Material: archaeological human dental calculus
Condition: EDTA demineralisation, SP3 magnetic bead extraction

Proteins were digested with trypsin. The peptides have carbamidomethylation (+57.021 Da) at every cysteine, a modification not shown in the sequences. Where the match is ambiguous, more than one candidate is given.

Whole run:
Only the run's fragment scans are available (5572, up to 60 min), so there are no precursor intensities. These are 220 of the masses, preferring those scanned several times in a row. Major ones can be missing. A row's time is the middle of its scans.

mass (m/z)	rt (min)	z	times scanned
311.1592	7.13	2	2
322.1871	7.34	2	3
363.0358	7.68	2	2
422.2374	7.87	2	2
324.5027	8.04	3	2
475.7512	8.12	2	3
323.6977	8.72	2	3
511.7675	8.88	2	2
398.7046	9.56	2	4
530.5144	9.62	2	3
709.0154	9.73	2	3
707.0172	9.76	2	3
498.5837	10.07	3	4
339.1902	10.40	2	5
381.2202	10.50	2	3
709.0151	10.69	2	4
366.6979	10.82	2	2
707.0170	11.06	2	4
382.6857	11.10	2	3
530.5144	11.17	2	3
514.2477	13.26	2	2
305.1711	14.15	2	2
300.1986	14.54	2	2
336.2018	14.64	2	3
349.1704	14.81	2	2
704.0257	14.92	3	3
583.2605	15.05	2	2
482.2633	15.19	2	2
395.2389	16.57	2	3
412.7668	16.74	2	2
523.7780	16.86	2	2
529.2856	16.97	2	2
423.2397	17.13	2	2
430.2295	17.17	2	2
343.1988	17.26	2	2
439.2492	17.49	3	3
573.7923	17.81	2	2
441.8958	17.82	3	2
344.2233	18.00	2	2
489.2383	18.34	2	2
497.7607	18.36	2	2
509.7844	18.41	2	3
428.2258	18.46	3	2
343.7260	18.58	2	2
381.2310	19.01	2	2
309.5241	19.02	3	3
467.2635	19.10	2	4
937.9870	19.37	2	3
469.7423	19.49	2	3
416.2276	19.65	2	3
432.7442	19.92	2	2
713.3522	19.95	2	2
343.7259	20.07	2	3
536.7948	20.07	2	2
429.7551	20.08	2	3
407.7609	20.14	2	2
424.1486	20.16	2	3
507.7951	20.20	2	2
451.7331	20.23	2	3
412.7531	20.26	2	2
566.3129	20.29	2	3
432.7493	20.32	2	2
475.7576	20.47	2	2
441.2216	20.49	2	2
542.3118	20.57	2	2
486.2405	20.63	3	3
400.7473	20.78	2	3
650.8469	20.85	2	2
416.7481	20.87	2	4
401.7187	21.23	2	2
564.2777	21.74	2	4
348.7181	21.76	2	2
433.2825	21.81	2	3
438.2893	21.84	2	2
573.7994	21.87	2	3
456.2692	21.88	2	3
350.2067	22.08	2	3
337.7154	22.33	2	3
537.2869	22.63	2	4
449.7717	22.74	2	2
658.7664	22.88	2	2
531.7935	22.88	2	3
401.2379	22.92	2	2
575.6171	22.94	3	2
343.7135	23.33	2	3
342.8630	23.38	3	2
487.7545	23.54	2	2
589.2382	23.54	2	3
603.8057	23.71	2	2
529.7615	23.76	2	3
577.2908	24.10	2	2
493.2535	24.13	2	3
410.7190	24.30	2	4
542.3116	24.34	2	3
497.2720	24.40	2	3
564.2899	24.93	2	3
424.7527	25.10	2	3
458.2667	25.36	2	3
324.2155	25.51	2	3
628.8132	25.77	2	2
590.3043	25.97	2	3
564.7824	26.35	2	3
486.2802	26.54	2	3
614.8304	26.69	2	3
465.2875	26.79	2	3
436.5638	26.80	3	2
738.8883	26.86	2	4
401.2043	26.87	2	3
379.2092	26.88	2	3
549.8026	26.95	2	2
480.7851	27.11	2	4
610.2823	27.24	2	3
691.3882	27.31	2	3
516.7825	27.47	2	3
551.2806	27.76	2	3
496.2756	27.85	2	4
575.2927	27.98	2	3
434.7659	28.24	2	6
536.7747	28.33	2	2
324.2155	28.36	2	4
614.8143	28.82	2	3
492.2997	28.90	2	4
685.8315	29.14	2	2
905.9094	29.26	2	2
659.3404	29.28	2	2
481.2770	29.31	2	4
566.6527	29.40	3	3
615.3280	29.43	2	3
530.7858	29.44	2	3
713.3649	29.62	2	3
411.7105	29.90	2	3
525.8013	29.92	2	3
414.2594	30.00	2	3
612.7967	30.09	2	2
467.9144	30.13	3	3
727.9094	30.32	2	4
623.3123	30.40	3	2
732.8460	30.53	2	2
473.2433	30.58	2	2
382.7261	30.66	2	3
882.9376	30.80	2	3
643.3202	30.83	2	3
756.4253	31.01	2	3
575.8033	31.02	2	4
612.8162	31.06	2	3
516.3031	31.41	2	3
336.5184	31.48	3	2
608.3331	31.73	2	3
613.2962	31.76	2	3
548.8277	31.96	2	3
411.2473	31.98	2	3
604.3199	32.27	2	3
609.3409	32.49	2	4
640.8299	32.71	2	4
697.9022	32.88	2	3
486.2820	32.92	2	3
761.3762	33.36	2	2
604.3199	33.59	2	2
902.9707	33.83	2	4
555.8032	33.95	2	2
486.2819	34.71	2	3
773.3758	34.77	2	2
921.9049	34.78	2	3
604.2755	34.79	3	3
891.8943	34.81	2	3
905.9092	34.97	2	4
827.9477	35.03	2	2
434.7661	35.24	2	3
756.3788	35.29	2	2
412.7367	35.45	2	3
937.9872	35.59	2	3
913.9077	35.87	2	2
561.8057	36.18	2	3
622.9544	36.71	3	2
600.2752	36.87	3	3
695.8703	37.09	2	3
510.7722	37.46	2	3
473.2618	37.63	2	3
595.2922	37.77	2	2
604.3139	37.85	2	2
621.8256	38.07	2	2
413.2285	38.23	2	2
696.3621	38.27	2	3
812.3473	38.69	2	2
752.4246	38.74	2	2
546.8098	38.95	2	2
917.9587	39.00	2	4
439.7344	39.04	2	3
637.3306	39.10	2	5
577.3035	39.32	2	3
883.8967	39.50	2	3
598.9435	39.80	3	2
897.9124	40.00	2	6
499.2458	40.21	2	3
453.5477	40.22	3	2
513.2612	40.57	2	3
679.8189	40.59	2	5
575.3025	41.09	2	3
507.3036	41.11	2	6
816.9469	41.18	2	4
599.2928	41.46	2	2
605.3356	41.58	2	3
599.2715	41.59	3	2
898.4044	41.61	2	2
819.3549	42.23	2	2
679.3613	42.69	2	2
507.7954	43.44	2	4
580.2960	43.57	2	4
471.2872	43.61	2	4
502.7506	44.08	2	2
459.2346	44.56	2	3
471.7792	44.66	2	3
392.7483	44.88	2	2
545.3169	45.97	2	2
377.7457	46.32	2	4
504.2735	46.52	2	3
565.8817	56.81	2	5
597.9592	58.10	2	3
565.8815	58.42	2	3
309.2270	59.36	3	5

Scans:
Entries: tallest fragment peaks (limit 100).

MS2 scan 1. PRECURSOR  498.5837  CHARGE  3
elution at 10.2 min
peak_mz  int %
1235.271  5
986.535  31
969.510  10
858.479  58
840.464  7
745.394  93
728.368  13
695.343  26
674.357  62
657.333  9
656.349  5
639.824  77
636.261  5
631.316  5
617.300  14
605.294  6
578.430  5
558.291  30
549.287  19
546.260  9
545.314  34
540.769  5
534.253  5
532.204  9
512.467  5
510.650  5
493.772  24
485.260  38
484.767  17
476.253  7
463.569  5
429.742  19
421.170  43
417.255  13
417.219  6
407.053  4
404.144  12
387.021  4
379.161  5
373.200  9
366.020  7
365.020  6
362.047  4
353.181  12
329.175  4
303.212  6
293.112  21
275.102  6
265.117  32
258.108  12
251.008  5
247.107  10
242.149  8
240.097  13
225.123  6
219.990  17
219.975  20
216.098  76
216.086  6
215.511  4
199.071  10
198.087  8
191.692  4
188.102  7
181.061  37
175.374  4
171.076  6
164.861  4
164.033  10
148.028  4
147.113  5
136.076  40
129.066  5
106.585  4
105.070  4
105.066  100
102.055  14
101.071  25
Matched peaks:
- 147.113: y1 +K
- 303.212: y2 +R
- 417.255: y3 +N
- 545.314: y4 +Q
- 674.357: y5 +E
- 745.394: y6 +A
- 373.200: y6++
- 858.479: y7 +L
- 429.742: y7++
- 986.535: y8 +Q
- 493.772: y8++
- 558.291: y9++ +E
- 639.824: y10++ +Y
- 216.098: b2 +SQ
- 379.161: b3 +Y
- 636.261: b5 +EQ
- 656.349: y5-H2O
- 657.333: y5-NH3
- 728.368: y6-NH3
- 840.464: y7-H2O
- 969.510: y8-NH3
- 484.767: y8-H2O++
- 485.260: y8-NH3++
- 549.287: y9-H2O++
- 631.316: y10-NH3++
- 695.343: y11-NH3++
- 198.087: b2-H2O
- 199.071: b2-NH3
- 188.102: a2
- 240.097: int. EQ-H2O
- 242.149: int. QL
- 258.108: int. EQ
- 265.117: int. YE-CO
- 275.102: int. YE-H2O
- 293.112: int. YE
- 421.170: int. QYE
- 534.253: int. YEQL
- 101.071: immonium Q
- 102.055: immonium E
- 136.076: immonium Y
Best match: SQYEQLAEQNRK
Reliability: 99%
Alternative assignments: nothing close

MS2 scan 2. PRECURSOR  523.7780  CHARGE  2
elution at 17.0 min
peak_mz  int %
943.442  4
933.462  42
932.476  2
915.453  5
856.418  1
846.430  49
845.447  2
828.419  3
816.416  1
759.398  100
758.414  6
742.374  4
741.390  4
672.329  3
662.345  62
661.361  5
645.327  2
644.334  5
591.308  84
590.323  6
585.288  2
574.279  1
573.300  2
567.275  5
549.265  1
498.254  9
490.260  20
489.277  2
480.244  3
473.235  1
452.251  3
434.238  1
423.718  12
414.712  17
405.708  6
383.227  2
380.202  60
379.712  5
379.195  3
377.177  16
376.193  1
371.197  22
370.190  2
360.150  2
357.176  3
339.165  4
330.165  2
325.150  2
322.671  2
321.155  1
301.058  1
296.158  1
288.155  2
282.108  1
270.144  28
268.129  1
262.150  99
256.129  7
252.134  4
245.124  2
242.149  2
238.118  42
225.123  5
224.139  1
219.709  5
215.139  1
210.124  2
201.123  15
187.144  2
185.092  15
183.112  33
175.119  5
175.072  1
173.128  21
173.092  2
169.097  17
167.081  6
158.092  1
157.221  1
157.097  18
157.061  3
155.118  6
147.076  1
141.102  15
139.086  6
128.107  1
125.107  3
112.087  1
Matched peaks:
- 175.119: y1 +R
- 262.150: y2 +S
- 377.177: y3 +N(deam)
- 490.260: y4 +L
- 591.308: y5 +T
- 296.158: y5++
- 662.345: y6 +A
- 759.398: y7 +P
- 380.202: y7++
- 846.430: y8 +S
- 423.718: y8++
- 933.462: y9 +S
- 201.123: b2 +LS
- 288.155: b3 +S
- 158.092: y1-NH3
- 245.124: y2-NH3
- 360.150: y3-NH3
- 473.235: y4-NH3
- 573.300: y5-H2O
- 574.279: y5-NH3
- 644.334: y6-H2O
- 322.671: y6-H2O++
- 741.390: y7-H2O
- 742.374: y7-NH3
- 371.197: y7-H2O++
- 828.419: y8-H2O
- 414.712: y8-H2O++
- 915.453: y9-H2O
- 183.112: b2-H2O
- 270.144: b3-H2O
- 173.128: a2
- 141.102: int. PA-CO
- 147.076: int. SS-CO
- 157.061: int. SS-H2O
- 157.097: int. SP-CO
- 167.081: int. SP-H2O
- 169.097: int. PA
- 173.092: int. AT
- 175.072: int. SS
- 185.092: int. SP
- 187.144: int. TL-CO
- 215.139: int. TL
- 238.118: int. SPA-H2O
- 256.129: int. SPA
- 330.165: int. TLN(deam)
- 357.176: int. SPAT
- 383.227: int. PATL
- 498.254: int. PATLN(deam)
- 585.288: int. PATLN(deam)S
- 112.087: immonium R-NH3
Best match: LSSPATLN(deam)SR
Reliability: 99%
Alternative assignments: nothing close

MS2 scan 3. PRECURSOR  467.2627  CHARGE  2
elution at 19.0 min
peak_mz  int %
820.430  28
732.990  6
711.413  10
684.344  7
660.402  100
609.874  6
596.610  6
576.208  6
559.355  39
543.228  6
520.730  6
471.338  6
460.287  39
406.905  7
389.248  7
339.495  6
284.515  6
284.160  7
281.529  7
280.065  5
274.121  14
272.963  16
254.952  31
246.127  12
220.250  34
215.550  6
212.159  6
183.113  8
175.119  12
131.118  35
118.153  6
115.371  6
Matched peaks:
- 175.119: y1 +R
- 389.248: y3 +TL
- 460.287: y4 +A
- 559.355: y5 +V
- 660.402: y6 +T
- 820.430: y7 +C
- 274.121: b2 +LC
- 246.127: a2
Best match: LCTVATLR
Reliability: 99%
Alternative assignments: nothing close

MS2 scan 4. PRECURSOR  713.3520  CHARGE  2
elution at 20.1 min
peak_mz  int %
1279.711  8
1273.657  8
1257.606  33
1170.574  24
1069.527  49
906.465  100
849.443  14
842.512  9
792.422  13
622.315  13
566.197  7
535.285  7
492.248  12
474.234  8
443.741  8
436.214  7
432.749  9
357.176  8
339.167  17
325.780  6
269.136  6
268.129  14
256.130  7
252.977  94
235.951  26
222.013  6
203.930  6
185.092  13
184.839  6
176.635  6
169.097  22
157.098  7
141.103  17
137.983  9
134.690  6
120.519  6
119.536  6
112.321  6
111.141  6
Matched peaks:
- 436.214: y4
- 535.285: y5 +V
- 622.315: y6 +S
- 792.422: y8 +GL
- 849.443: y9 +G
- 906.465: y10 +G
- 1069.527: y11 +Y
- 1170.574: y12 +T
- 1257.606: y13 +S
- 169.097: b2 +AP
- 256.130: b3 +S
- 357.176: b4 +T
- 339.167: b4-H2O
- 141.103: a2
- 157.098: int. PS-CO
- 185.092: int. PS
Best match: APSTYGGGLSVSSSR
Reliability: 99%
Alternative assignments: nothing close

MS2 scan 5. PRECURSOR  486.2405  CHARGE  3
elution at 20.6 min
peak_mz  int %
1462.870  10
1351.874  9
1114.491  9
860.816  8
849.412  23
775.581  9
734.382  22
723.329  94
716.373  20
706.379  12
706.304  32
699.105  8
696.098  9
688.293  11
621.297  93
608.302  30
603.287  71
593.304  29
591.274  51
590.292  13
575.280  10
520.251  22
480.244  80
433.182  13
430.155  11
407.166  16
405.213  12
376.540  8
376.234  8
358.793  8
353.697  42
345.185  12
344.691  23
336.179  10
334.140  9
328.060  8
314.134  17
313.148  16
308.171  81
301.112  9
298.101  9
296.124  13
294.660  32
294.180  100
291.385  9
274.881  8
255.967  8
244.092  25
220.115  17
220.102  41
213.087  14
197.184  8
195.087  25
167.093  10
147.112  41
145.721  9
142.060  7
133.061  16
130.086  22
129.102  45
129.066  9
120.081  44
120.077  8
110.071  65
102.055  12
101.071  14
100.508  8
Matched peaks:
- 147.112: y1 +K
- 294.180: y2 +F
- 480.244: y4 +GE
- 608.302: y5 +Q
- 723.329: y6 +N(deam)
- 308.171: b3 +LGH
- 520.251: b5 +PD
- 621.297: b6 +T
- 734.382: b7 +L
- 849.412: b8 +N(deam)
- 129.102: y1-H2O
- 130.086: y1-NH3
- 405.213: y3-H2O
- 590.292: y5-H2O
- 591.274: y5-NH3
- 706.304: y6-NH3
- 603.287: b6-H2O
- 716.373: b7-H2O
- 593.304: a6
- 167.093: int. GH-CO
- 195.087: int. GH
- 213.087: int. PD
- 244.092: int. N(deam)Q
- 296.124: int. PDT-H2O
- 301.112: int. N(deam)QG
- 314.134: int. PDT
- 334.140: int. GEF
- 407.166: int. GHPD
- 430.155: int. N(deam)QGE
- 101.071: immonium Q
- 102.055: immonium E
- 110.071: immonium H
- 120.081: immonium F
Best match: LGHPDTLN(deam)QGEFK
Reliability: 99%
Alternative assignments: nothing close

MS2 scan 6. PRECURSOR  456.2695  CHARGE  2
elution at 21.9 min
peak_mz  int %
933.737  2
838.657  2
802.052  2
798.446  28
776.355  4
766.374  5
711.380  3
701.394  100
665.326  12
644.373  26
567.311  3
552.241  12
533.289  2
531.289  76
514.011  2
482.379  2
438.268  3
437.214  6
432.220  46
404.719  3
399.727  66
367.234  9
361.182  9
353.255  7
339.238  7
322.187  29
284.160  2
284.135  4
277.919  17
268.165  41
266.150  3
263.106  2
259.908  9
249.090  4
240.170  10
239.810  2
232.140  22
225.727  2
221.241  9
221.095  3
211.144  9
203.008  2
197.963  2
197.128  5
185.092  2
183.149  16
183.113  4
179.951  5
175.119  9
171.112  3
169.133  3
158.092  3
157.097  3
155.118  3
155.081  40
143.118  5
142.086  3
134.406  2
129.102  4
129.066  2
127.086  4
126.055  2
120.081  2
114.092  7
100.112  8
Matched peaks:
- 175.119: y1 +R
- 232.140: y2 +G
- 361.182: y3 +E
- 432.220: y4 +A
- 531.289: y5 +V
- 266.150: y5++
- 644.373: y6 +I
- 701.394: y7 +G
- 798.446: y8 +P
- 399.727: y8++
- 211.144: b2 +LP
- 268.165: b3 +G
- 158.092: y1-NH3
- 183.149: a2
- 240.170: a3
- 127.086: int. PG-CO
- 143.118: int. GI-CO
- 155.081: int. PG
- 171.112: int. GI
- 367.234: int. PGIV
- 438.268: int. PGIVA
- 567.311: int. PGIVAE
Best match: LPGIVAEGR
Reliability: 99%
Alternative assignments: nothing close

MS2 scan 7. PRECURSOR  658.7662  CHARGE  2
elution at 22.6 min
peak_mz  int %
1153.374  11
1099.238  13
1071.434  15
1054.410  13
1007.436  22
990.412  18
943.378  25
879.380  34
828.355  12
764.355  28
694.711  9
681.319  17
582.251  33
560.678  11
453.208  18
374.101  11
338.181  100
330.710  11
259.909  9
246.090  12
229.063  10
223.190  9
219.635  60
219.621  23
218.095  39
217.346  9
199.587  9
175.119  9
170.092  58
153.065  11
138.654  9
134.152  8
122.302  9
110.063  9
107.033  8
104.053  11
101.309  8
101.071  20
Matched peaks:
- 175.119: y1 +R
- 338.181: y2 +Y
- 453.208: y3 +D
- 582.251: y4 +E
- 681.319: y5 +V
- 828.355: y6 +M(ox)
- 943.378: y7 +D
- 1071.434: y8 +Q
- 246.090: b2 +NM
- 764.355: y6-CH4SO
- 879.380: y7-CH4SO
- 1007.436: y8-CH4SO
- 1054.410: y8-NH3
- 229.063: b2-NH3
- 218.095: a2
- 101.071: immonium Q
- 104.053: immonium M
Best match: NMQDM(ox)VEDYR
Reliability: 99%
Alternative assignments: nothing close

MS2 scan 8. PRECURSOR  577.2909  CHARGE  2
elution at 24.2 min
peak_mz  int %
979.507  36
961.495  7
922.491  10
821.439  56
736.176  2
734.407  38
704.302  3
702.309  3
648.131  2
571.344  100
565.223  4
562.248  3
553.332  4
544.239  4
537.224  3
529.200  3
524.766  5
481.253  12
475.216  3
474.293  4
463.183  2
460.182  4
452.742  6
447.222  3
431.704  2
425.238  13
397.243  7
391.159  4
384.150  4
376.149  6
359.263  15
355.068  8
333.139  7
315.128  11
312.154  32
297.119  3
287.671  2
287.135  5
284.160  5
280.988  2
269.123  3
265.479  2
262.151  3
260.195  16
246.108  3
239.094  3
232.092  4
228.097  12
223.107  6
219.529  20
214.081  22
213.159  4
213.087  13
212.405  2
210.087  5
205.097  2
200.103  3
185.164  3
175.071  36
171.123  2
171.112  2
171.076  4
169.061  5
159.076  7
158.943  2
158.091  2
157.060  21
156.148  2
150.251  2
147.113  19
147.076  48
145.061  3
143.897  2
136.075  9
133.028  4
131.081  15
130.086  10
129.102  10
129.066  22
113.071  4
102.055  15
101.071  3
Matched peaks:
- 147.113: y1 +K
- 260.195: y2 +L
- 359.263: y3 +V
- 474.293: y4 +D
- 571.344: y5 +P
- 734.407: y6 +Y
- 821.439: y7 +S
- 922.491: y8 +T
- 979.507: y9 +G
- 175.071: b2 +SS
- 232.092: b3 +G
- 333.139: b4 +T
- 129.102: y1-H2O
- 130.086: y1-NH3
- 553.332: y5-H2O
- 452.742: y8-H2O++
- 961.495: y9-H2O
- 481.253: y9-H2O++
- 524.766: y10-H2O++
- 157.060: b2-H2O
- 214.081: b3-H2O
- 315.128: b4-H2O
- 565.223: b6-H2O
- 147.076: a2
- 131.081: int. GT-CO
- 145.061: int. SG
- 159.076: int. GT
- 185.164: int. VL-CO
- 213.087: int. PD
- 213.159: int. VL
- 228.097: int. SGT-H2O
- 246.108: int. SGT
- 312.154: int. PDV
- 376.149: int. YPD
- 425.238: int. PDVL
- 463.183: int. SYPD
- 475.216: int. YPDV
- 136.075: immonium Y
Best match: SSGTSYPDVLK
Reliability: 99%
Alternative assignments: nothing close

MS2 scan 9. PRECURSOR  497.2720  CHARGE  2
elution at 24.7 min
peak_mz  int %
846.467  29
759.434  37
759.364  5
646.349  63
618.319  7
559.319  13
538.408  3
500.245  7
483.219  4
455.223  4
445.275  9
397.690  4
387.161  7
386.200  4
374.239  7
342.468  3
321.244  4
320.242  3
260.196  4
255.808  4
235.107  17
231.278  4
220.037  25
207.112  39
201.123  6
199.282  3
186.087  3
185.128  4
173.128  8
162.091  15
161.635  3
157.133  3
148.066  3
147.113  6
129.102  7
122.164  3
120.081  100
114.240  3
Matched peaks:
- 147.113: y1 +K
- 260.196: y2 +I
- 374.239: y3 +N
- 445.275: y4 +A
- 559.319: y5 +N
- 646.349: y6 +S
- 759.434: y7 +I
- 846.467: y8 +S
- 235.107: b2 +FS
- 129.102: y1-H2O
- 207.112: a2
- 173.128: int. SI-CO
- 186.087: int. NA
- 201.123: int. SI
- 386.200: int. ISNA
- 387.161: int. SNAN
- 120.081: immonium F
Best match: FSISNANIK
Reliability: 99%
Alternative assignments: nothing close

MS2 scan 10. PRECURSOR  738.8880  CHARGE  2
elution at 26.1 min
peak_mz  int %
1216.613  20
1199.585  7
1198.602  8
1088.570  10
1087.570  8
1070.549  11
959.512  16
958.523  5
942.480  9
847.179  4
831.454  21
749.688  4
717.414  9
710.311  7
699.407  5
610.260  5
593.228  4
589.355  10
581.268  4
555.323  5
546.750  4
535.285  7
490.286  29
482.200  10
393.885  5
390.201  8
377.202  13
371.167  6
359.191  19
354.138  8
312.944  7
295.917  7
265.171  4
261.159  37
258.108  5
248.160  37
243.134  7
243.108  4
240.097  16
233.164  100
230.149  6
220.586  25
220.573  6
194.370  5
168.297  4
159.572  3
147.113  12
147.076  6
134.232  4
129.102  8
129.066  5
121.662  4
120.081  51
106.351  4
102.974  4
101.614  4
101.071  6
Matched peaks:
- 147.113: y1 +K
- 248.160: y2 +T
- 377.202: y3 +E
- 490.286: y4 +L
- 589.355: y5 +V
- 717.414: y6 +Q
- 831.454: y7 +N
- 959.512: y8 +Q
- 1087.570: y9 +Q
- 1216.613: y10 +E
- 261.159: b2 +FL
- 390.201: b3 +E
- 129.102: y1-H2O
- 230.149: y2-H2O
- 359.191: y3-H2O
- 699.407: y6-H2O
- 942.480: y8-NH3
- 1070.549: y9-NH3
- 535.285: y9-H2O++
- 1198.602: y10-H2O
- 1199.585: y10-NH3
- 233.164: a2
- 240.097: int. EQ-H2O
- 243.108: int. QN
- 243.134: int. LE
- 258.108: int. EQ
- 371.167: int. QQN
- 101.071: immonium Q
- 120.081: immonium F
- 1088.570: y9 isotope
Best match: FLEQQNQVLETK
Reliability: 99%
Alternative assignments: nothing close

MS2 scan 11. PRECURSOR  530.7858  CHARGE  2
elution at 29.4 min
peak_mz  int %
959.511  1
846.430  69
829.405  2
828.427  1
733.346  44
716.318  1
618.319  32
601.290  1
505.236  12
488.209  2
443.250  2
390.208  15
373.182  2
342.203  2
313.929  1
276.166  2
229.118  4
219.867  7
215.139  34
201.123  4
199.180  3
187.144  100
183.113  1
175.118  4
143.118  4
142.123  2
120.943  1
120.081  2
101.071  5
Matched peaks:
- 175.118: y1 +R
- 276.166: y2 +T
- 390.208: y3 +N
- 505.236: y4 +D
- 618.319: y5 +I
- 733.346: y6 +D
- 846.430: y7 +L
- 959.511: y8 +L
- 215.139: b2 +TL
- 443.250: b4 +LD
- 373.182: y3-NH3
- 488.209: y4-NH3
- 601.290: y5-NH3
- 716.318: y6-NH3
- 828.427: y7-H2O
- 829.405: y7-NH3
- 187.144: a2
- 201.123: int. LD-CO
- 229.118: int. LD
- 342.203: int. LLD
Best match: TLLDIDNTR
Reliability: 99%
Alternative assignments: nothing close

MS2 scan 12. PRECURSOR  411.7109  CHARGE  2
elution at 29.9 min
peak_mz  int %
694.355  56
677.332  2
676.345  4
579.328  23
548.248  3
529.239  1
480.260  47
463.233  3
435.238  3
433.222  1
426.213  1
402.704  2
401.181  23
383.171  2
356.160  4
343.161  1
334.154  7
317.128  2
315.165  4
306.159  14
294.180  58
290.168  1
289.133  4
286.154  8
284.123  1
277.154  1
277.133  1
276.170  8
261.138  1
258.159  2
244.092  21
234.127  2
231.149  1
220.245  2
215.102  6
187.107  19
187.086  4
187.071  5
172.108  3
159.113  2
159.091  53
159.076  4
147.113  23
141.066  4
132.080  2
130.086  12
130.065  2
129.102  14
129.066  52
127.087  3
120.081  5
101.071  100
Matched peaks:
- 147.113: y1 +K
- 294.180: y2 +F
- 480.260: y3 +W
- 579.328: y4 +V
- 290.168: y4++
- 694.355: y5 +D
- 129.066: b2 +GA
- 244.092: b3 +D
- 343.161: b4 +V
- 529.239: b5 +W
- 129.102: y1-H2O
- 130.086: y1-NH3
- 276.170: y2-H2O
- 277.154: y2-NH3
- 463.233: y3-NH3
- 676.345: y5-H2O
- 677.332: y5-NH3
- 101.071: a2
- 315.165: a4
- 402.704: parent-H2O++
- 159.076: int. AD-CO
- 187.071: int. AD
- 187.107: int. DV-CO
- 215.102: int. DV
- 258.159: int. VW-CO
- 286.154: int. VW
- 306.159: int. WF-CO
- 334.154: int. WF
- 401.181: int. DVW
- 433.222: int. VWF
- 548.248: int. DVWF
- 120.081: immonium F
- 159.091: immonium W
Best match: GADVWFK
Reliability: 95%
Alternative assignments: nothing close

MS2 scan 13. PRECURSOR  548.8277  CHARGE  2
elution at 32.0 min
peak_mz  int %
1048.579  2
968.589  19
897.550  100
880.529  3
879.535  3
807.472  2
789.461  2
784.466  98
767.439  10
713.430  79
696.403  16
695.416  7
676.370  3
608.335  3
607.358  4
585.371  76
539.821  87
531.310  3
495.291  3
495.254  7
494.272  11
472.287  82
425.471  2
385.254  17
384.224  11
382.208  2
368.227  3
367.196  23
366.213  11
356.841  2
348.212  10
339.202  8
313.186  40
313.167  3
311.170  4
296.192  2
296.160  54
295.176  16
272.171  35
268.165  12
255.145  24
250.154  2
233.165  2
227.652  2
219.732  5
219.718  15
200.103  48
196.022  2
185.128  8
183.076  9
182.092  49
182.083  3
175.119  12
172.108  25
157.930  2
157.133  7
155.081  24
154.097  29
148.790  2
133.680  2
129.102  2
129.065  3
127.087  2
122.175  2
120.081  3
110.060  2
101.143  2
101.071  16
Matched peaks:
- 175.119: y1 +R
- 272.171: y2 +P
- 385.254: y3 +L
- 472.287: y4 +S
- 585.371: y5 +I
- 713.430: y6 +Q
- 784.466: y7 +A
- 897.550: y8 +L
- 968.589: y9 +A
- 200.103: b2 +QA
- 313.186: b3 +L
- 384.224: b4 +A
- 255.145: y2-NH3
- 368.227: y3-NH3
- 695.416: y6-H2O
- 696.403: y6-NH3
- 348.212: y6-H2O++
- 767.439: y7-NH3
- 879.535: y8-H2O
- 880.529: y8-NH3
- 182.092: b2-H2O
- 183.076: b2-NH3
- 295.176: b3-H2O
- 296.160: b3-NH3
- 366.213: b4-H2O
- 367.196: b4-NH3
- 494.272: b5-H2O
- 495.254: b5-NH3
- 607.358: b6-H2O
- 608.335: b6-NH3
- 807.472: b8-H2O
- 101.071: a1
- 172.108: a2
- 539.821: parent-H2O++
- 157.133: int. AL-CO
- 185.128: int. AL
Best match: QALAQISLPR
Reliability: 99%
Alternative assignments: nothing close

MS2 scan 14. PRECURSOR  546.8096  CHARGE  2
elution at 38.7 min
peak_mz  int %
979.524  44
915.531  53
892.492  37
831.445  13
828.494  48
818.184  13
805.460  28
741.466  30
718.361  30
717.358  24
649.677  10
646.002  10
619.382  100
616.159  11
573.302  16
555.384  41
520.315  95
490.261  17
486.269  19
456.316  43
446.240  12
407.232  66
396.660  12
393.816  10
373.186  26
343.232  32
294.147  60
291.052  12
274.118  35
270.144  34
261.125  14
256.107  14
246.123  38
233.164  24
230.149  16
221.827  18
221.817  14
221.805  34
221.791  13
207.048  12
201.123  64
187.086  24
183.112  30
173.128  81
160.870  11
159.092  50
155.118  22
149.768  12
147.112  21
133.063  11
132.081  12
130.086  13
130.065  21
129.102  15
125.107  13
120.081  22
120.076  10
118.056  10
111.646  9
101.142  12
Matched peaks:
- 147.112: y1 +K
- 294.147: y2 +M(ox)
- 407.232: y3 +L
- 520.315: y4 +L
- 619.382: y5 +V
- 805.460: y6 +W
- 892.492: y7 +S
- 979.524: y8 +S
- 490.261: y8++
- 201.123: b2 +LS
- 573.302: b5 +SWV
- 129.102: y1-H2O
- 130.086: y1-NH3
- 230.149: y2-CH4SO
- 343.232: y3-CH4SO
- 456.316: y4-CH4SO
- 555.384: y5-CH4SO
- 741.466: y6-CH4SO
- 828.494: y7-CH4SO
- 915.531: y8-CH4SO
- 183.112: b2-H2O
- 270.144: b3-H2O
- 173.128: a2
- 246.123: int. SW-CO
- 256.107: int. SW-H2O
- 261.125: int. LM(ox)
- 274.118: int. SW
- 373.186: int. SWV
- 486.269: int. SWVL
- 159.092: immonium W
Best match: LSSWVLLM(ox)K
Reliability: 99%
Alternative assignments: nothing close

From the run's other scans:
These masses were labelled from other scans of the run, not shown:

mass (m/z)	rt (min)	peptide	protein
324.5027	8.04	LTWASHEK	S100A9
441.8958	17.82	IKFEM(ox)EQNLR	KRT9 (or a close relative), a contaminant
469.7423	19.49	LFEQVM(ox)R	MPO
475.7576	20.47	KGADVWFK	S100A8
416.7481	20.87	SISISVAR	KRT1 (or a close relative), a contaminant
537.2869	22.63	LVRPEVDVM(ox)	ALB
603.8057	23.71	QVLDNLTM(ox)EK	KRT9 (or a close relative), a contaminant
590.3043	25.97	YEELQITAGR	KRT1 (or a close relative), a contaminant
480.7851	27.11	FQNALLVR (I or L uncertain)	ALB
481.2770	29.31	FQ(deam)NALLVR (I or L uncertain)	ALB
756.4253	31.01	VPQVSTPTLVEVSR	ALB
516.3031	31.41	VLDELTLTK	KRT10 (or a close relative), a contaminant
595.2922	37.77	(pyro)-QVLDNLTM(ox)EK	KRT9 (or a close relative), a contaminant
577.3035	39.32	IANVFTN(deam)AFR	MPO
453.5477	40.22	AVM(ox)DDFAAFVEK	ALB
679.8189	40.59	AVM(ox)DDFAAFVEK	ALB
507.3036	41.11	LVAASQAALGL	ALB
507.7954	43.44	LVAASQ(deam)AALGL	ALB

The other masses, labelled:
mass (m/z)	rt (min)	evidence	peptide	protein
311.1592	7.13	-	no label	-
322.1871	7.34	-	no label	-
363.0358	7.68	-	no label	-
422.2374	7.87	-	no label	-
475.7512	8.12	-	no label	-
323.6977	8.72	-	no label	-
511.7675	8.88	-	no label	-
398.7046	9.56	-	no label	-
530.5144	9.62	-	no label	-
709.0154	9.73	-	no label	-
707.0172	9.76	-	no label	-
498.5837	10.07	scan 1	SQYEQLAEQNRK	KRT10 (or a close relative), a contaminant
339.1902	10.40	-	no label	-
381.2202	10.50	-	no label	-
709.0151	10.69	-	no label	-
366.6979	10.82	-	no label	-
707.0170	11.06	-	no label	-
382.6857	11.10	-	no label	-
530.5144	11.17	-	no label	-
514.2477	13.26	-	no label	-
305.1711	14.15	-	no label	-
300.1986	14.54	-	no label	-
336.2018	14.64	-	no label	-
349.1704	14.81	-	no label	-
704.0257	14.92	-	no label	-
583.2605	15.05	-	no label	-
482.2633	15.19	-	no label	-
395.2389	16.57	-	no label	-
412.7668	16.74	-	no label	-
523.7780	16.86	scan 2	LSSPATLN(deam)SR	Trypsin (P00761) of Sus scrofa, a contaminant
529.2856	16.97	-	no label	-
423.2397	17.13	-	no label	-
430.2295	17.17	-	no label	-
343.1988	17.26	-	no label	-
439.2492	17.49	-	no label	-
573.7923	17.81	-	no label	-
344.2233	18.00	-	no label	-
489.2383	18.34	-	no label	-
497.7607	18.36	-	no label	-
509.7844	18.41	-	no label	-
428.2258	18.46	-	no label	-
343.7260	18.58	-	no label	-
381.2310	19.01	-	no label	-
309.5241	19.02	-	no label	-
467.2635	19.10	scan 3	LCTVATLR	ALB
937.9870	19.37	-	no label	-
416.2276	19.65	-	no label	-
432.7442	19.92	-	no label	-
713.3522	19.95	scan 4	APSTYGGGLSVSSSR	KRT14 (or a close relative), a contaminant
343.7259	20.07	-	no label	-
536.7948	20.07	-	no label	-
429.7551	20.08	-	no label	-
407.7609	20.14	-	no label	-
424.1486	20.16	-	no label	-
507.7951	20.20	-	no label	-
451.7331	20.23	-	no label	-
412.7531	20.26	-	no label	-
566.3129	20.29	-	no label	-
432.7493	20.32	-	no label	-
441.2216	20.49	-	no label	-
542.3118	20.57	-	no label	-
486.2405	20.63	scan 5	LGHPDTLN(deam)QGEFK	S100A9
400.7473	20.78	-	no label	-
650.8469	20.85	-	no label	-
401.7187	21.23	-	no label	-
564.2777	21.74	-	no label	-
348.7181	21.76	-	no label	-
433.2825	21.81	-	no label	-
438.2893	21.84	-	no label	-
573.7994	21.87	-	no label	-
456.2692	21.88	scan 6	LPGIVAEGR	SERPINC1
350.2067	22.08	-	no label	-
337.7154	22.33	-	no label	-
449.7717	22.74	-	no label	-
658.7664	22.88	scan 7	NMQDM(ox)VEDYR	KRT1 (or a close relative), a contaminant
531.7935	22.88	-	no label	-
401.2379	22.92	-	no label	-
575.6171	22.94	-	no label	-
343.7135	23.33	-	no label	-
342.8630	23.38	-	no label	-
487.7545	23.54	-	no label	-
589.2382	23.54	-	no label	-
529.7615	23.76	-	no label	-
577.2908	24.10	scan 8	SSGTSYPDVLK	PRSS1 of Bos taurus, a contaminant
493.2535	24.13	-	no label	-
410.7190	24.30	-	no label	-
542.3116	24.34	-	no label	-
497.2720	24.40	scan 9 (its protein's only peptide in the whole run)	FSISNANIK	BPI (rests on one peptide)
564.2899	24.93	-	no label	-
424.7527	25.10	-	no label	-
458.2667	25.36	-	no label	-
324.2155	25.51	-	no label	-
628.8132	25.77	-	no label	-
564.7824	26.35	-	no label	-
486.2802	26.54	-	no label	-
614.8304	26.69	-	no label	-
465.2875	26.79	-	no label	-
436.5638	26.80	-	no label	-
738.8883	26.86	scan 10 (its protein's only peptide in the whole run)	FLEQQNQVLETK	KRT73 (or a close relative), a contaminant (rests on one peptide)
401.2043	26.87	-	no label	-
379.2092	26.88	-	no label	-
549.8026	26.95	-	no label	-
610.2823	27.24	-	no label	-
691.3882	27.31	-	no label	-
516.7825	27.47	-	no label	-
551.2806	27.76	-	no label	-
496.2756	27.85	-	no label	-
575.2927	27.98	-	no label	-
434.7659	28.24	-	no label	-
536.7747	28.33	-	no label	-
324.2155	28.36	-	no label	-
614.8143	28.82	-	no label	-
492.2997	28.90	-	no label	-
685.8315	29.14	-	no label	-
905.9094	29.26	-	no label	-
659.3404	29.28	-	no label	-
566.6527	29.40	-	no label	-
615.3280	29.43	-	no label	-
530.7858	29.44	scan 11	TLLDIDNTR	KRT9 (or a close relative), a contaminant
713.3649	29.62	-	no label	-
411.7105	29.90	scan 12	GADVWFK	S100A8
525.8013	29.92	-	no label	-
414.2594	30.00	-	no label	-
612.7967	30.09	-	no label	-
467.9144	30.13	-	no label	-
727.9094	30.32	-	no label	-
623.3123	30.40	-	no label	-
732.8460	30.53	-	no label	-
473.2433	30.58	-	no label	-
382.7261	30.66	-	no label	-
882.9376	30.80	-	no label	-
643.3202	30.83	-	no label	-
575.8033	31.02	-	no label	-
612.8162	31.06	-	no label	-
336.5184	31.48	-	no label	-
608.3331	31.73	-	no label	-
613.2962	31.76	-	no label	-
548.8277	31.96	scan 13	QALAQISLPR	MPO
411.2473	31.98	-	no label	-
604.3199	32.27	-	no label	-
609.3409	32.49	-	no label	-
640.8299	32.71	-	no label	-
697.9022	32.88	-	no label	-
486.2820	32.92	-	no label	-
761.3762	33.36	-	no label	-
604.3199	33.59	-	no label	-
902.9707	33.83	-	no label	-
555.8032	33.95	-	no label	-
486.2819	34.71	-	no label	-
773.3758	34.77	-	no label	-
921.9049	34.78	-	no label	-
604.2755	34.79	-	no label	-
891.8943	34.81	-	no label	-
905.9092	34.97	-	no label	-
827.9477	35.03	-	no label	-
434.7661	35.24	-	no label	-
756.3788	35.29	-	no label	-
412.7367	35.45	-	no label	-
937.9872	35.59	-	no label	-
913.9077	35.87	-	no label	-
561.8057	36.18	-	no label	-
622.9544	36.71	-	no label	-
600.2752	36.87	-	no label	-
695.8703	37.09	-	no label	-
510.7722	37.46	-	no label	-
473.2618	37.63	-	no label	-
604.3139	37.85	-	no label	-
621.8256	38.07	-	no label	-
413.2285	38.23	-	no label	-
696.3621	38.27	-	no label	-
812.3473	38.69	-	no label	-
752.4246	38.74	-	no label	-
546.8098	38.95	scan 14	LSSWVLLM(ox)K	SERPINA1
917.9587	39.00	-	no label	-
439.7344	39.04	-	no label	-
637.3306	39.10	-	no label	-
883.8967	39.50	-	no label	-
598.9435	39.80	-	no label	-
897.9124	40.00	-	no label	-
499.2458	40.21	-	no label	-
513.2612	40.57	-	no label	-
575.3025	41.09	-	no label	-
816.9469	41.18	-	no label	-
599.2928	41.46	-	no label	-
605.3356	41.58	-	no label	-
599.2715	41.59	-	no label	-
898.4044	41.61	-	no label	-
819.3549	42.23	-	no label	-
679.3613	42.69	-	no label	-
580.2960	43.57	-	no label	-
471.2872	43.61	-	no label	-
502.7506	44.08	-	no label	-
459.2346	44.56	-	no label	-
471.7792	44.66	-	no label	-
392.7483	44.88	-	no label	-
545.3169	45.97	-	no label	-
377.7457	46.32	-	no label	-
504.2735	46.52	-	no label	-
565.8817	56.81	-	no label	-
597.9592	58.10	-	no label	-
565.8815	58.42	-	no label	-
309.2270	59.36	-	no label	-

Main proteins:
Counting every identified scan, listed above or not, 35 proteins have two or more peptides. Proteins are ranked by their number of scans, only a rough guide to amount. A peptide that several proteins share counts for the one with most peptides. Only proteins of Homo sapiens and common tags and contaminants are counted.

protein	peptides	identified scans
Trypsin (P00761, Sus scrofa), a common contaminant	8	92
Albumin (ALB, P02768)	26	63
Keratin, type II cytoskeletal 1 (KRT1, P04264), a common contaminant	29	52
Keratin, type I cytoskeletal 10 (KRT10, P13645), a common contaminant	25	38
Keratin, type I cytoskeletal 9 (KRT9, P35527), a common contaminant	18	36
Myeloperoxidase (MPO, P05164)	12	32
Keratin, type II cytoskeletal 2 epidermal (KRT2, P35908), a common contaminant	19	25
Keratin, type II cytoskeletal 5 (KRT5, P13647), a common contaminant	14	18
Antithrombin-III (SERPINC1, P01008)	9	16
Alpha-1-antitrypsin (SERPINA1, P01009)	10	15
Protein S100-A8 (S100A8, P05109)	6	14
Beta-lactoglobulin (LGB, P02754, Bos taurus), a common contaminant	6	10
Desmoplakin (DSP, P15924)	7	7
Alpha-1-antichymotrypsin (SERPINA3, P01011)	4	7
Protein S100-A9 (S100A9, P06702)	4	7
Keratin, type I cytoskeletal 14 (KRT14, P02533), a common contaminant	5	6
Keratin, type II cytoskeletal 6A (KRT6A, P02538) (or a close relative), a common contaminant	5	5
Lactotransferrin (LTF, P02788)	3	4
Serine protease 1 (PRSS1, P00760, Bos taurus), a common contaminant	2	4
Protein-glutamine gamma-glutamyltransferase E (TGM3, Q08188)	3	3
Peptidoglycan recognition protein 1 (PGLYRP1, O75594)	2	3
Neutrophil defensin 3 (DEFA3, P59666) (or a close relative)	2	3
Hornerin (HRNR, Q86YZ3), a common contaminant	2	3
Cathepsin G (CTSG, P08311)	2	2
Histone H4 (H4C1, P62805)	2	2
Serpin B3 (SERPINB3, P29508) (or a close relative)	2	2
Resistin (RETN, Q9HD89)	2	2
Keratin, type I cytoskeletal 16 (KRT16, P08779), a common contaminant	2	2
Peroxiredoxin-1 (PRDX1, Q06830)	2	2
Complement C3 (C3, P01024) (or a close relative)	2	2
Tubulin alpha-1A chain (TUBA1A, Q71U36) (or a close relative)	2	2
Dermcidin (DCD, P81605), a common contaminant	2	2
Leukocyte elastase inhibitor (SERPINB1, P30740)	2	2
Myeloblastin (PRTN3, P24158)	2	2
Albumin (ALB, P02769, Bos taurus), a common contaminant	2	2